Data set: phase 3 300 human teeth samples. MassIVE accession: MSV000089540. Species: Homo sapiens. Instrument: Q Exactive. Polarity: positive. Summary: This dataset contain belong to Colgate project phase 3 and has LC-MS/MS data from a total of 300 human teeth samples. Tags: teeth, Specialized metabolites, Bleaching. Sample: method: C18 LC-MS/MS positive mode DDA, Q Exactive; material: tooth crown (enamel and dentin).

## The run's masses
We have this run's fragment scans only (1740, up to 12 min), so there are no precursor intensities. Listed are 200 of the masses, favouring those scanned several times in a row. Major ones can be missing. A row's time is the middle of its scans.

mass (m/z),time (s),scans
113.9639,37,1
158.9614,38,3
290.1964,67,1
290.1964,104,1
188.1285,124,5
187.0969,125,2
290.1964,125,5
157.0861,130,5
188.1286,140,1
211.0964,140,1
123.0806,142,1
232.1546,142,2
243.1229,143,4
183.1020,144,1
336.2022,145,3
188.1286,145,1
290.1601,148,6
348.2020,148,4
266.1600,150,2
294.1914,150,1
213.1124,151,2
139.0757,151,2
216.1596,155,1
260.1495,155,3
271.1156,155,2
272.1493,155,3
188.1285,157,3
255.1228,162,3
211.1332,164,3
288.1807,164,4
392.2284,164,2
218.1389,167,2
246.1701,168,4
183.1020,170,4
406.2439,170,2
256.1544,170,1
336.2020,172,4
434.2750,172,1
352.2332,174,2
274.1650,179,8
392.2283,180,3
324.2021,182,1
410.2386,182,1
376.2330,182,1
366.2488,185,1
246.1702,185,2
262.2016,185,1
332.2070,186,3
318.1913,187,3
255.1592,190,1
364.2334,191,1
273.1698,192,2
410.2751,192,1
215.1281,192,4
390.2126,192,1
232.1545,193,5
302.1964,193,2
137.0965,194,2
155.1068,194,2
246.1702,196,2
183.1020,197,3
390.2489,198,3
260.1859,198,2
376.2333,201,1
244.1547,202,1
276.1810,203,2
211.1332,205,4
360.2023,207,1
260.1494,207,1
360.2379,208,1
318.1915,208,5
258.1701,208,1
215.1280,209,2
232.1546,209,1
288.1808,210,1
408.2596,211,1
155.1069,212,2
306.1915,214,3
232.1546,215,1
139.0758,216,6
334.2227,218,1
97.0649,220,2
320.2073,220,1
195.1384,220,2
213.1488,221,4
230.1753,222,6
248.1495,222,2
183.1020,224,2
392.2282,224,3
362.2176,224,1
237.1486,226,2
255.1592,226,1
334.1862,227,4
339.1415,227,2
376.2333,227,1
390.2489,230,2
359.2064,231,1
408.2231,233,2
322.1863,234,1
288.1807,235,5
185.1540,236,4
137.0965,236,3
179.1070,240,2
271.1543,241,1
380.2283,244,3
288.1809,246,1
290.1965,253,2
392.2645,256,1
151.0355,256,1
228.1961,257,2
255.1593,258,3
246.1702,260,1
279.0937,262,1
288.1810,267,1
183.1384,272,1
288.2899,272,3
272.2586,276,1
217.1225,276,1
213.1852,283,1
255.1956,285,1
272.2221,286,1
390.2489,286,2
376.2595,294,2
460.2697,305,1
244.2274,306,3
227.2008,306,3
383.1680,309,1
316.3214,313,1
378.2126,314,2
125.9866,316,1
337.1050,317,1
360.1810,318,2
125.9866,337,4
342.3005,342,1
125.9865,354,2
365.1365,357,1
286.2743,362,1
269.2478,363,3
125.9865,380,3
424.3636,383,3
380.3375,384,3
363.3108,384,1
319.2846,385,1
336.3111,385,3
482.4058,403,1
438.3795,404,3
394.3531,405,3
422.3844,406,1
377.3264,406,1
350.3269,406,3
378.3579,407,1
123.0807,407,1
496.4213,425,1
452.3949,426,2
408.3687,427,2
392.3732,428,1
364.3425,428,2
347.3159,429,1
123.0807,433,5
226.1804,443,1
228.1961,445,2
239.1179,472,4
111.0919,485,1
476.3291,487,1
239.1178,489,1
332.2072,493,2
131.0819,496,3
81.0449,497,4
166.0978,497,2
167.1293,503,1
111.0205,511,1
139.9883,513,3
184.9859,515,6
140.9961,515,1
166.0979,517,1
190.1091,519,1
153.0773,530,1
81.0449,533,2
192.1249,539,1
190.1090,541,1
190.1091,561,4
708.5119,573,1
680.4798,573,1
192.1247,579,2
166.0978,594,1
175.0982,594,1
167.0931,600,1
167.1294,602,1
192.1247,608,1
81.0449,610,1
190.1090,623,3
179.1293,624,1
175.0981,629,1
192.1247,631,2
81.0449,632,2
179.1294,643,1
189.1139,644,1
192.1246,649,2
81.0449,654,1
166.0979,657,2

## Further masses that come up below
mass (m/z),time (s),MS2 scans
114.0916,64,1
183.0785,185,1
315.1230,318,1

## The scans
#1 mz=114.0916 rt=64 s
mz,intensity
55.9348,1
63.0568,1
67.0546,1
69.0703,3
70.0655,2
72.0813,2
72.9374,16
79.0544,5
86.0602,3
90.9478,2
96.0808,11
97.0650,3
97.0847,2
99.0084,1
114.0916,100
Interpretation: Neutral losses: NH3 to 97.0650, H2O to 96.0808, H2O + NH3 to 79.0544, CH3NO to 69.0703. [M+H]+ of C6H11NO; best candidate, uncertain: Caprolactam, OC1=NCCCCC1. Confidence 0.64.
Possible structures (probability): Caprolactam, OC1=NCCCCC1 as [M+H]+ 64%; Aminocaproic acid, NCCCCCC(=O)O as [M+H-H2O]+ 4%; other 32%

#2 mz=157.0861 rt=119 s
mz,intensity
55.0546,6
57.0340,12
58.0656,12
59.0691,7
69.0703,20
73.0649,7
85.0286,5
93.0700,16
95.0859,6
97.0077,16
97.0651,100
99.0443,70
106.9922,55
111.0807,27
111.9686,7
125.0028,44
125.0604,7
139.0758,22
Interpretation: Neutral losses: H2O to 139.0758, CH2O2 to 111.0807, C2H4O2 to 97.0651, CH2O2 + H2O to 93.0700. Likely formula C8H12O3 ([M+H]+, ion C8H13O3+). Confidence 0.78.
Possible structures for C8H12O3 [M+H]+ (probability): octane-2,4,7-trione, CC(=O)CCC(=O)CC(C)=O 6%; octane-2,5,6-trione, CCC(=O)C(=O)CCC(C)=O 4%; other 90%

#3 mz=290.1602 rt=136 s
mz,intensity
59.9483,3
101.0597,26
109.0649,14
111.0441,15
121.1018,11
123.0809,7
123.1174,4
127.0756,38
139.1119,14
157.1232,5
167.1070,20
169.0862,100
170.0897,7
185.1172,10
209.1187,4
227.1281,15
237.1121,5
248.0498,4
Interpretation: Likely formula C13H20O6 ([M+NH4]+, ion C13H24NO6+). Confidence 0.92.
Possible structures for C13H20O6 [M+NH4]+ (probability): 6,8-dioxotridecanedioic acid, O=C(O)CCCCC(=O)CC(=O)CCCCC(=O)O 5%; CCC1CC(=O)OC(C)CC(=O)OC(C)CC(=O)O1 3%; CC(C)(CC(=O)CC(=O)CC(C)(C)C(=O)O)C(=O)O (in silico) 3%; other 89%

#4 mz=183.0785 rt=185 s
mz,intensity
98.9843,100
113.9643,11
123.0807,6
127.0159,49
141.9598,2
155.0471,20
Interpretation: [M+H]+ of C6H15O4P: Triethyl phosphate, CCOP(=O)(OCC)OCC. Confidence 0.98.
Possible structures for C6H15O4P [M+H]+ (probability): Triethyl phosphate, CCOP(=O)(OCC)OCC 98%; other 2%

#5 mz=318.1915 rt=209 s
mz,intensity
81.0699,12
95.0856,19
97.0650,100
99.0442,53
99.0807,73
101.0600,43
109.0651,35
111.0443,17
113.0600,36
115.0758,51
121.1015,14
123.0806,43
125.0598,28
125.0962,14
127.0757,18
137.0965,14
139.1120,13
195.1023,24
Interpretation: Likely formula C15H24O6 ([M+NH4]+, ion C15H28NO6+). Confidence 0.93.

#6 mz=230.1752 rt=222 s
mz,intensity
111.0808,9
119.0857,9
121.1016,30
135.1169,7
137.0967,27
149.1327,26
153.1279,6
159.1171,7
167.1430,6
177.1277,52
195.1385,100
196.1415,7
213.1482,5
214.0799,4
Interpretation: Likely formula C12H20O3 ([M+NH4]+, ion C12H24NO3+). Confidence 0.96. Class: Lactones.

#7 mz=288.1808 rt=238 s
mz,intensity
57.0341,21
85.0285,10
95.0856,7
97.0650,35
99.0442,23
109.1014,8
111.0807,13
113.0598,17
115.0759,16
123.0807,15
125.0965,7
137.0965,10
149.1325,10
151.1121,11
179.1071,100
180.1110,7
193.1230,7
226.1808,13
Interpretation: Likely formula C14H22O5 ([M+NH4]+, ion C14H26NO5+). Confidence 0.97.

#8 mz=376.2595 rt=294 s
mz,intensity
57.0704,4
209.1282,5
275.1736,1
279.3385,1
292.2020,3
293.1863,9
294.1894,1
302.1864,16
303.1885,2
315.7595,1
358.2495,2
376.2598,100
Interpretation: Neutral losses: H2O to 358.2495. [M+H]+ of C21H33N3O3, probably CC(C)(C)C(=O)Nc1cc(NC(=O)C(C)(C)C)cc(NC(=O)C(C)(C)C)c1. Confidence 0.76. Class: Benzene and substituted derivatives.
Possible structures for C21H33N3O3 [M+H]+ (probability): CC(C)(C)C(=O)Nc1cc(NC(=O)C(C)(C)C)cc(NC(=O)C(C)(C)C)c1 76%; other 24%

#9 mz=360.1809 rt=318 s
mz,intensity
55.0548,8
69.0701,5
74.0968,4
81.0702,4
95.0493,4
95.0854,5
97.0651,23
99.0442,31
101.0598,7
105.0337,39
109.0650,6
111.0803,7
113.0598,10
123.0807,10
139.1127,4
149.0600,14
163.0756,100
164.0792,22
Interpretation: [M+NH4]+ of C20H22O5; probably Di(propylene glycol) dibenzoate, CC(COCC(C)OC(=O)c1ccccc1)OC(=O)c1ccccc1 or a near isomer. Confidence 0.74. Class: Benzene and substituted derivatives.
Possible structures for C20H22O5 [M+NH4]+ (probability): Di(propylene glycol) dibenzoate, CC(COCC(C)OC(=O)c1ccccc1)OC(=O)c1ccccc1 29%; 2-(2-benzoyloxypropoxy)propyl benzoate, CC(COC(=O)c1ccccc1)OCC(C)OC(=O)c1ccccc1 11%; 2-(1-benzoyloxypropan-2-yloxy)propyl benzoate, CC(COC(=O)c1ccccc1)OC(C)COC(=O)c1ccccc1 4%; 3-(3-benzoyloxypropoxy)propyl benzoate, O=C(OCCCOCCCOC(=O)c1ccccc1)c1ccccc1 4%; other 52%

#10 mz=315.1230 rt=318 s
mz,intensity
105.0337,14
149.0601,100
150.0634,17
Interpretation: [M+H]+ of C18H18O5, probably Diethylene glycol dibenzoate, O=C(OCCOCCOC(=O)c1ccccc1)c1ccccc1. Confidence 0.84.
Possible structures for C18H18O5 [M+H]+ (probability): Diethylene glycol dibenzoate, O=C(OCCOCCOC(=O)c1ccccc1)c1ccccc1 84%; other 16%

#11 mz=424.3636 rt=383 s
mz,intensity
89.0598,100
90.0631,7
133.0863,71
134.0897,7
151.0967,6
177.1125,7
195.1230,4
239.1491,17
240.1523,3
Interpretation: [M+NH4]+ of C22H46O6; probably Laureth-5, CCCCCCCCCCCCOCCOCCOCCOCCOCCO or a near isomer. Confidence 0.78. Class: Organooxygen compounds.
Possible structures for C22H46O6 [M+NH4]+ (probability): Laureth-5, CCCCCCCCCCCCOCCOCCOCCOCCOCCO 49%; CCCCCCCCCCC(C)OCCOCCOCCOCCOCCO 17%; CCCCCCCCCC(CC)OCCOCCOCCOCCOCCO 9%; CCCCCCCC(CCCC)OCCOCCOCCOCCOCCO 4%; other 21%

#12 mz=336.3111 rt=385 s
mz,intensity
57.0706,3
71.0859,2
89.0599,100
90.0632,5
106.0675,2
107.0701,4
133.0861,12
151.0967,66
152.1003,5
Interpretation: [M+NH4]+ of C18H38O4; probably Triethylene Glycol Monododecyl Ether, CCCCCCCCCCCCOCCOCCOCCO or a near isomer. Confidence 0.78. Class: Organooxygen compounds.

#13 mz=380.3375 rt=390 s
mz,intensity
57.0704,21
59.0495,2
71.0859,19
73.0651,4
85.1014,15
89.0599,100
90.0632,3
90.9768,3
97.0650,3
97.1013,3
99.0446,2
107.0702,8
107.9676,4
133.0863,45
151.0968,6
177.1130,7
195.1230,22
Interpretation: [M+NH4]+ of C20H42O5; probably 3,6,9,12-Tetraoxatetracosan-1-ol, CCCCCCCCCCCCOCCOCCOCCOCCO or a near isomer. Confidence 0.81.

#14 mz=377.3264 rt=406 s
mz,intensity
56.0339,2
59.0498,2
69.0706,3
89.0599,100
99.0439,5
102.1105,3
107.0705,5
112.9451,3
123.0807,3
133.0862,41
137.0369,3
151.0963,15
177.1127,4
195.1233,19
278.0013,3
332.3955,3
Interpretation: [M+H]+ of C21H44O5; a weak lead is 2-[2-[2-(2-tridecoxyethoxy)ethoxy]ethoxy]ethanol, CCCCCCCCCCCCCOCCOCCOCCOCCO or something close to it. Confidence 0.51. Class: Organooxygen compounds.
Possible structures for C21H44O5 [M+H]+ (probability): 2-[2-[2-(2-tridecoxyethoxy)ethoxy]ethoxy]ethanol, CCCCCCCCCCCCCOCCOCCOCCOCCO 42%; other 58%

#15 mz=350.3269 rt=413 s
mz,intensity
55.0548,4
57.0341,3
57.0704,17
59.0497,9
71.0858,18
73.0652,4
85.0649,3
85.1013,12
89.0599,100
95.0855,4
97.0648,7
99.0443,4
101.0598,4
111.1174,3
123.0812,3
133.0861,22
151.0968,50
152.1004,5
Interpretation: [M+NH4]+ of C19H40O4; a weak lead is 2-[2-(2-tridecoxyethoxy)ethoxy]ethanol, CCCCCCCCCCCCCOCCOCCOCCO or something close to it. Confidence 0.56. Class: Organooxygen compounds.

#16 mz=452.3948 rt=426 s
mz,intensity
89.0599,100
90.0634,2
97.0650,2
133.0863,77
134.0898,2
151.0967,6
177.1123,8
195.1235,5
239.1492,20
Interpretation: [M+NH4]+ of C24H50O6; probably CCCCCCCCCCCCCCOCCOCCOCCOCCOCCO or a near isomer. Confidence 0.74. Class: Organooxygen compounds.

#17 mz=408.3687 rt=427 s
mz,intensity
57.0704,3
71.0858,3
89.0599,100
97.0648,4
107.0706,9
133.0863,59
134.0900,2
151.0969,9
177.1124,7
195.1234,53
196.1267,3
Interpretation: [M+NH4]+ of C22H46O5; a weak lead is 2-[2-[2-(2-tetradecoxyethoxy)ethoxy]ethoxy]ethanol, CCCCCCCCCCCCCCOCCOCCOCCOCCO or something close to it. Confidence 0.65.

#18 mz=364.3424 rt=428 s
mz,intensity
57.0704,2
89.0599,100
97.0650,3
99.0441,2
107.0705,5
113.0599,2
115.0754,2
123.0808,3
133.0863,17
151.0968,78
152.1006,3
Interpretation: [M+NH4]+ of C20H42O4; a weak lead is 2-[2-(2-tetradecoxyethoxy)ethoxy]ethanol, CCCCCCCCCCCCCCOCCOCCOCCO or something close to it. Confidence 0.59. Class: Organooxygen compounds.

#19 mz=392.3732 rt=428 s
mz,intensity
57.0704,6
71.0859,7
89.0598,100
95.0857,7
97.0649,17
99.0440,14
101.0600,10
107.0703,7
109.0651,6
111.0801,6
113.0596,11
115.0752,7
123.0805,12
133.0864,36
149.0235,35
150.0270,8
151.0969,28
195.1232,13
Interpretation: [M+NH4]+ of C22H46O4; a weak lead is 2-[2-(2-hexadecoxyethoxy)ethoxy]ethanol, CCCCCCCCCCCCCCCCOCCOCCOCCO or something close to it. This scan alone may not settle the call. Confidence 0.56.

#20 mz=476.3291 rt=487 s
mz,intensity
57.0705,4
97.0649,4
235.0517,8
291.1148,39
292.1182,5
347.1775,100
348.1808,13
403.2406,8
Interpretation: [M+NH4]+ of C28H43O3P; best candidate, uncertain: bis(2,4-ditert-butylphenyl) hydrogen phosphite, CC(C)(C)c1ccc(OP(O)Oc2ccc(C(C)(C)C)cc2C(C)(C)C)c(C(C)(C)C)c1. Confidence 0.57. Class: Benzene and substituted derivatives.
Possible structures for C28H43O3P [M+NH4]+ (probability): bis(2,4-ditert-butylphenyl) hydrogen phosphite, CC(C)(C)c1ccc(OP(O)Oc2ccc(C(C)(C)C)cc2C(C)(C)C)c(C(C)(C)C)c1 57%; other 43%

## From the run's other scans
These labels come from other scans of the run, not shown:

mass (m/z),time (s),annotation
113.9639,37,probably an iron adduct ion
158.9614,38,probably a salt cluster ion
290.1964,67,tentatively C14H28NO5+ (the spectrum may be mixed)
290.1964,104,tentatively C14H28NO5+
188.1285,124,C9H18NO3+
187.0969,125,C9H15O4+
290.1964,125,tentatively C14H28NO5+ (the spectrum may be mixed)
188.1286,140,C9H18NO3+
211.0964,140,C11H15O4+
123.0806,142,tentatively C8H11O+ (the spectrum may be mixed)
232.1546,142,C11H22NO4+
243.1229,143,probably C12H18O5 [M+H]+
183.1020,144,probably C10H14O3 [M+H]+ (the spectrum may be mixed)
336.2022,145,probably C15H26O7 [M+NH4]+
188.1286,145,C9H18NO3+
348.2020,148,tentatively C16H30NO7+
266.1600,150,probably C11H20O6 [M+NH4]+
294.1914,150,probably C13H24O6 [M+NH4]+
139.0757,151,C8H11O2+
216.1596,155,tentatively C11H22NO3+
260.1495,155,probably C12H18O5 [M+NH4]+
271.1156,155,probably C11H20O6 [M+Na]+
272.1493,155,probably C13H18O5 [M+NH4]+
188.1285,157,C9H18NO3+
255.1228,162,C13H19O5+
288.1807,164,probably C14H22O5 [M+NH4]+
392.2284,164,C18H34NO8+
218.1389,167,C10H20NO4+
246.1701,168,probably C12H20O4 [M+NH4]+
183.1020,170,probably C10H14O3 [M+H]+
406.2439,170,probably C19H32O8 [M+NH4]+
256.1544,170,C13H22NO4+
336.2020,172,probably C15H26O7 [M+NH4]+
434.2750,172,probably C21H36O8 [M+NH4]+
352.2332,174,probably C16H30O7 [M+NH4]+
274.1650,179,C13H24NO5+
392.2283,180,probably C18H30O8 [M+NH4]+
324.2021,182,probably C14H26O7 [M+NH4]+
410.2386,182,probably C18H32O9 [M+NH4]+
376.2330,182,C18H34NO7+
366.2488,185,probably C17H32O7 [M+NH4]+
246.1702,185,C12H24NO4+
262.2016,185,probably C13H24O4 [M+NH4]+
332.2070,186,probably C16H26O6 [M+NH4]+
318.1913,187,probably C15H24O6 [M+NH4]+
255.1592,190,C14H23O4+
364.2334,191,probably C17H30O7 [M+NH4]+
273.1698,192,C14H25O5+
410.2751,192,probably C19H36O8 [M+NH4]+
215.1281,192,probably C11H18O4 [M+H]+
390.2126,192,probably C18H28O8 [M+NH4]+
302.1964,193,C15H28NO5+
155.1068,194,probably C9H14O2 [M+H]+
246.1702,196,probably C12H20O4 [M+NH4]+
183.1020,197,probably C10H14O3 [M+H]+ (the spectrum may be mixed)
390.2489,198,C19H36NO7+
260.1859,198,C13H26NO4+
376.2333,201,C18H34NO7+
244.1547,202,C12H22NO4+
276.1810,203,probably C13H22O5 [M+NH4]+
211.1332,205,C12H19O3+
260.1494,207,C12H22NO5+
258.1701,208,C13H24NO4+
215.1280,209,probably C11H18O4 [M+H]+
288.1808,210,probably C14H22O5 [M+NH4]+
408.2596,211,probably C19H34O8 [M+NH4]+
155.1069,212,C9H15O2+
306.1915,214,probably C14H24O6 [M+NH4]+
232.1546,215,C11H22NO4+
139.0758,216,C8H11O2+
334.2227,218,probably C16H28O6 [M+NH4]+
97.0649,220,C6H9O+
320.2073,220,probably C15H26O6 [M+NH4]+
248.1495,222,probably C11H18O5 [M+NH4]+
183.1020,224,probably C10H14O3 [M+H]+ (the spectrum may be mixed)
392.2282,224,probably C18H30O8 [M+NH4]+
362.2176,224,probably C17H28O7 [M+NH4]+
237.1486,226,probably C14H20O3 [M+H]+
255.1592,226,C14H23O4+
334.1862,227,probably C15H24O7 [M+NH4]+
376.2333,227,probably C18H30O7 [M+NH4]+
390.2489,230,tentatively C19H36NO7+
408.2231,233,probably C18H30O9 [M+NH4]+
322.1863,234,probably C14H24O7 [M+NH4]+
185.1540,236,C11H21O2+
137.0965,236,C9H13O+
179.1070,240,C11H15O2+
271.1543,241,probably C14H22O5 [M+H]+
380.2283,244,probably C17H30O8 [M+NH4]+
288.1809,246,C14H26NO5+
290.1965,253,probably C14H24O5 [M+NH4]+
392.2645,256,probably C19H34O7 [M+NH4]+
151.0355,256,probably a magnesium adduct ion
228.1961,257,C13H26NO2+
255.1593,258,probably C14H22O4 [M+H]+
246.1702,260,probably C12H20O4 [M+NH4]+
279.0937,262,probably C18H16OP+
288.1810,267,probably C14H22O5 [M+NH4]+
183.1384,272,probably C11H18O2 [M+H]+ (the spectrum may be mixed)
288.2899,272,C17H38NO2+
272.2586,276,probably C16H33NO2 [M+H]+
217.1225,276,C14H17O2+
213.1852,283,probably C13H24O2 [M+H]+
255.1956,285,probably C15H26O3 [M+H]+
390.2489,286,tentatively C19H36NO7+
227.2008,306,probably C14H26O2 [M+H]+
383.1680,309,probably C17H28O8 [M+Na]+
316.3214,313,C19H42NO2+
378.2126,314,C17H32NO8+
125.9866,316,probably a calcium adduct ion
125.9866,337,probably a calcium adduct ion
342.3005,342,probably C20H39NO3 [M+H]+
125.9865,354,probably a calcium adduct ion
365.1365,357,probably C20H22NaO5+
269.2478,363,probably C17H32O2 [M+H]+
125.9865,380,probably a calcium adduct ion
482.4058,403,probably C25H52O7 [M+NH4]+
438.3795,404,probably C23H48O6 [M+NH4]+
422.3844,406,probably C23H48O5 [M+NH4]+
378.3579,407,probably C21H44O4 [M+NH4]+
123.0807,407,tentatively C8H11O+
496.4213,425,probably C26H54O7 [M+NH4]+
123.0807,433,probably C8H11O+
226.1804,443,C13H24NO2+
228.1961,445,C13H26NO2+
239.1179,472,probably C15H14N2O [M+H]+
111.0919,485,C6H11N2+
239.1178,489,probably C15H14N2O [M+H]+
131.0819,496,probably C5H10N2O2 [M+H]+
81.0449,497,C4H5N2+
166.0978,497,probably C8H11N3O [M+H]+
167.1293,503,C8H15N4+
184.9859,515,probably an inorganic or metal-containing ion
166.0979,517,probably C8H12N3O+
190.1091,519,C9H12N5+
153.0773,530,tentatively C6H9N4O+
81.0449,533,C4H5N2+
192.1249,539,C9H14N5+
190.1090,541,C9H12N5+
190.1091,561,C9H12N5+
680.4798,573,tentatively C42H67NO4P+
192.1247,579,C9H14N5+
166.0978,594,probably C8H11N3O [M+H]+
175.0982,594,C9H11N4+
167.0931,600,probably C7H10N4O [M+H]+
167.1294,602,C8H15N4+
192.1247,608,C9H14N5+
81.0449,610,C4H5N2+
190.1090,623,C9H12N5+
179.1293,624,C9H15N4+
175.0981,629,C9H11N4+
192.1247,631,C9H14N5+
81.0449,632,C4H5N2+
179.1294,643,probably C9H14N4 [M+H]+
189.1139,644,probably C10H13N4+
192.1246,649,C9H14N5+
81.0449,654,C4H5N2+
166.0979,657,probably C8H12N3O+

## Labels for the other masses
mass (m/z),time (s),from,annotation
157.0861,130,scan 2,probably C8H12O3 [M+H]+
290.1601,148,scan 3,probably C13H20O6 [M+NH4]+
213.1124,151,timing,probably [M+H-2H2O]+ of the molecule that gives 271.1156 (C11H20O6)
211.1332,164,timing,probably [M+H-H2O]+ of the molecule that gives 246.1701 (C12H20O4)
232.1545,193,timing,probably [M+NH4]+ of the molecule that gives 215.1281 (C11H18O4)
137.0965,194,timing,probably [M+H-H2O]+ of the molecule that gives 155.1068 (C9H14O2)
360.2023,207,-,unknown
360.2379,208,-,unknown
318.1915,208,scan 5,probably C15H24O6 [M+NH4]+
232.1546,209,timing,probably [M+NH4]+ of the molecule that gives 215.1280 (C11H18O4)
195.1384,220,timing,probably [M+H-H2O]+ of the molecule that gives 230.1753 (C12H20O3)
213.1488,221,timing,probably [M+H]+ of the molecule that gives 230.1753 (C12H20O3)
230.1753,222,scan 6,probably C12H20O3 [M+NH4]+
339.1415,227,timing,probably [M+Na]+ of the molecule that gives 334.1862 (C15H24O7)
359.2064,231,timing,probably [M+H]+ of the molecule that gives 376.2333 (C18H30O7)
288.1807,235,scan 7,probably C14H22O5 [M+NH4]+
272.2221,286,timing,probably [M+NH4]+ of the molecule that gives 255.1956 (C15H26O3)
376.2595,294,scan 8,"likely CC(C)(C)C(=O)Nc1cc(NC(=O)C(C)(C)C)cc(NC(=O)C(C)(C)C)c1, C21H33N3O3 [M+H]+, usually a lab contaminant"
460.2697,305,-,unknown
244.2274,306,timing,probably [M+NH4]+ of the molecule that gives 227.2008 (C14H26O2)
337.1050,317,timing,"probably [M+Na]+ of the molecule that gives 315.1230 (likely Diethylene glycol dibenzoate), usually a lab contaminant"
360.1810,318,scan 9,"likely Di(propylene glycol) dibenzoate or an isomer, C20H22O5 [M+NH4]+, usually a lab contaminant"
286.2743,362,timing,probably [M+NH4]+ of the molecule that gives 269.2478 (C17H32O2)
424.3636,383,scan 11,"likely Laureth-5 or an isomer, C22H46O6 [M+NH4]+, usually a lab contaminant"
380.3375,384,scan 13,"likely 3,6,9,12-Tetraoxatetracosan-1-ol or an isomer, C20H42O5 [M+NH4]+, usually a lab contaminant"
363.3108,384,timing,"probably [M+H]+ of the molecule that gives 380.3375 (likely 3,6,9,12-Tetraoxatetracosan-1-ol or an isomer), usually a lab contaminant"
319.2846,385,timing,"probably [M+H]+ of the molecule that gives 336.3111 (likely Triethylene Glycol Monododecyl Ether or an isomer), usually a lab contaminant"
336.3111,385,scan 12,"likely Triethylene Glycol Monododecyl Ether or an isomer, C18H38O4 [M+NH4]+, usually a lab contaminant"
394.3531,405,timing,"probably [M+NH4]+ of the molecule that gives 377.3264 (C21H44O5), usually a lab contaminant"
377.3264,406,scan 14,"tentatively 2-[2-[2-(2-tridecoxyethoxy)ethoxy]ethoxy]ethanol or an isomer, C21H44O5 [M+H]+, usually a lab contaminant"
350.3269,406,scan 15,"tentatively 2-[2-(2-tridecoxyethoxy)ethoxy]ethanol or an isomer, C19H40O4 [M+NH4]+, usually a lab contaminant"
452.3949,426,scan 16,"likely CCCCCCCCCCCCCCOCCOCCOCCOCCOCCO or an isomer, C24H50O6 [M+NH4]+, usually a lab contaminant"
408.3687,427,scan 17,"tentatively 2-[2-[2-(2-tetradecoxyethoxy)ethoxy]ethoxy]ethanol or an isomer, C22H46O5 [M+NH4]+, usually a lab contaminant"
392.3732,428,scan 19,"tentatively 2-[2-(2-hexadecoxyethoxy)ethoxy]ethanol or an isomer, C22H46O4 [M+NH4]+, usually a lab contaminant"
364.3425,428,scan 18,"tentatively 2-[2-(2-tetradecoxyethoxy)ethoxy]ethanol or an isomer, C20H42O4 [M+NH4]+, usually a lab contaminant"
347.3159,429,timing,"probably [M+H]+ of the molecule that gives 364.3425 (tentatively 2-[2-(2-tetradecoxyethoxy)ethoxy]ethanol or an isomer), usually a lab contaminant"
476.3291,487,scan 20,"tentatively bis(2,4-ditert-butylphenyl) hydrogen phosphite, C28H43O3P [M+NH4]+, usually a lab contaminant"
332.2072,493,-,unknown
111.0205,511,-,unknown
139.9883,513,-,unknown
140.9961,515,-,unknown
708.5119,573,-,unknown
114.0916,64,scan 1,"tentatively Caprolactam, C6H11NO [M+H]+, usually a lab contaminant"
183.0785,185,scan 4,"Triethyl phosphate, C6H15O4P [M+H]+, usually a lab contaminant"
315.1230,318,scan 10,"likely Diethylene glycol dibenzoate, C18H18O5 [M+H]+, usually a lab contaminant"

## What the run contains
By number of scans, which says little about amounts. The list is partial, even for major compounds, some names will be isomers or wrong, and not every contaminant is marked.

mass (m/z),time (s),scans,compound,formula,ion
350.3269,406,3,"tentatively 2-[2-(2-tridecoxyethoxy)ethoxy]ethanol or an isomer, usually a lab contaminant",C19H40O4,[M+NH4]+
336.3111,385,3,"likely Triethylene Glycol Monododecyl Ether or an isomer, usually a lab contaminant",C18H38O4,[M+NH4]+
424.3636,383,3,"likely Laureth-5 or an isomer, usually a lab contaminant",C22H46O6,[M+NH4]+
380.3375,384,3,"likely 3,6,9,12-Tetraoxatetracosan-1-ol or an isomer, usually a lab contaminant",C20H42O5,[M+NH4]+
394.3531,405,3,"tentatively 2-[2-[2-(2-tridecoxyethoxy)ethoxy]ethoxy]ethanol or an isomer, usually a lab contaminant",C21H44O5,probably [M+NH4]+
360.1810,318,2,"likely Di(propylene glycol) dibenzoate or an isomer, usually a lab contaminant",C20H22O5,[M+NH4]+
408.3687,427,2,"tentatively 2-[2-[2-(2-tetradecoxyethoxy)ethoxy]ethoxy]ethanol or an isomer, usually a lab contaminant",C22H46O5,[M+NH4]+
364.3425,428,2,"tentatively 2-[2-(2-tetradecoxyethoxy)ethoxy]ethanol or an isomer, usually a lab contaminant",C20H42O4,[M+NH4]+
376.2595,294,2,"likely CC(C)(C)C(=O)Nc1cc(NC(=O)C(C)(C)C)cc(NC(=O)C(C)(C)C)c1, usually a lab contaminant",C21H33N3O3,[M+H]+
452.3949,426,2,"likely CCCCCCCCCCCCCCOCCOCCOCCOCCOCCO or an isomer, usually a lab contaminant",C24H50O6,[M+NH4]+
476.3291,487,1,"tentatively bis(2,4-ditert-butylphenyl) hydrogen phosphite, usually a lab contaminant",C28H43O3P,[M+NH4]+
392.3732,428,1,"tentatively 2-[2-(2-hexadecoxyethoxy)ethoxy]ethanol or an isomer, usually a lab contaminant",C22H46O4,[M+NH4]+
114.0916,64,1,"tentatively Caprolactam, usually a lab contaminant",C6H11NO,[M+H]+
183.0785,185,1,"Triethyl phosphate, usually a lab contaminant",C6H15O4P,[M+H]+
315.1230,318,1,"likely Diethylene glycol dibenzoate, usually a lab contaminant",C18H18O5,[M+H]+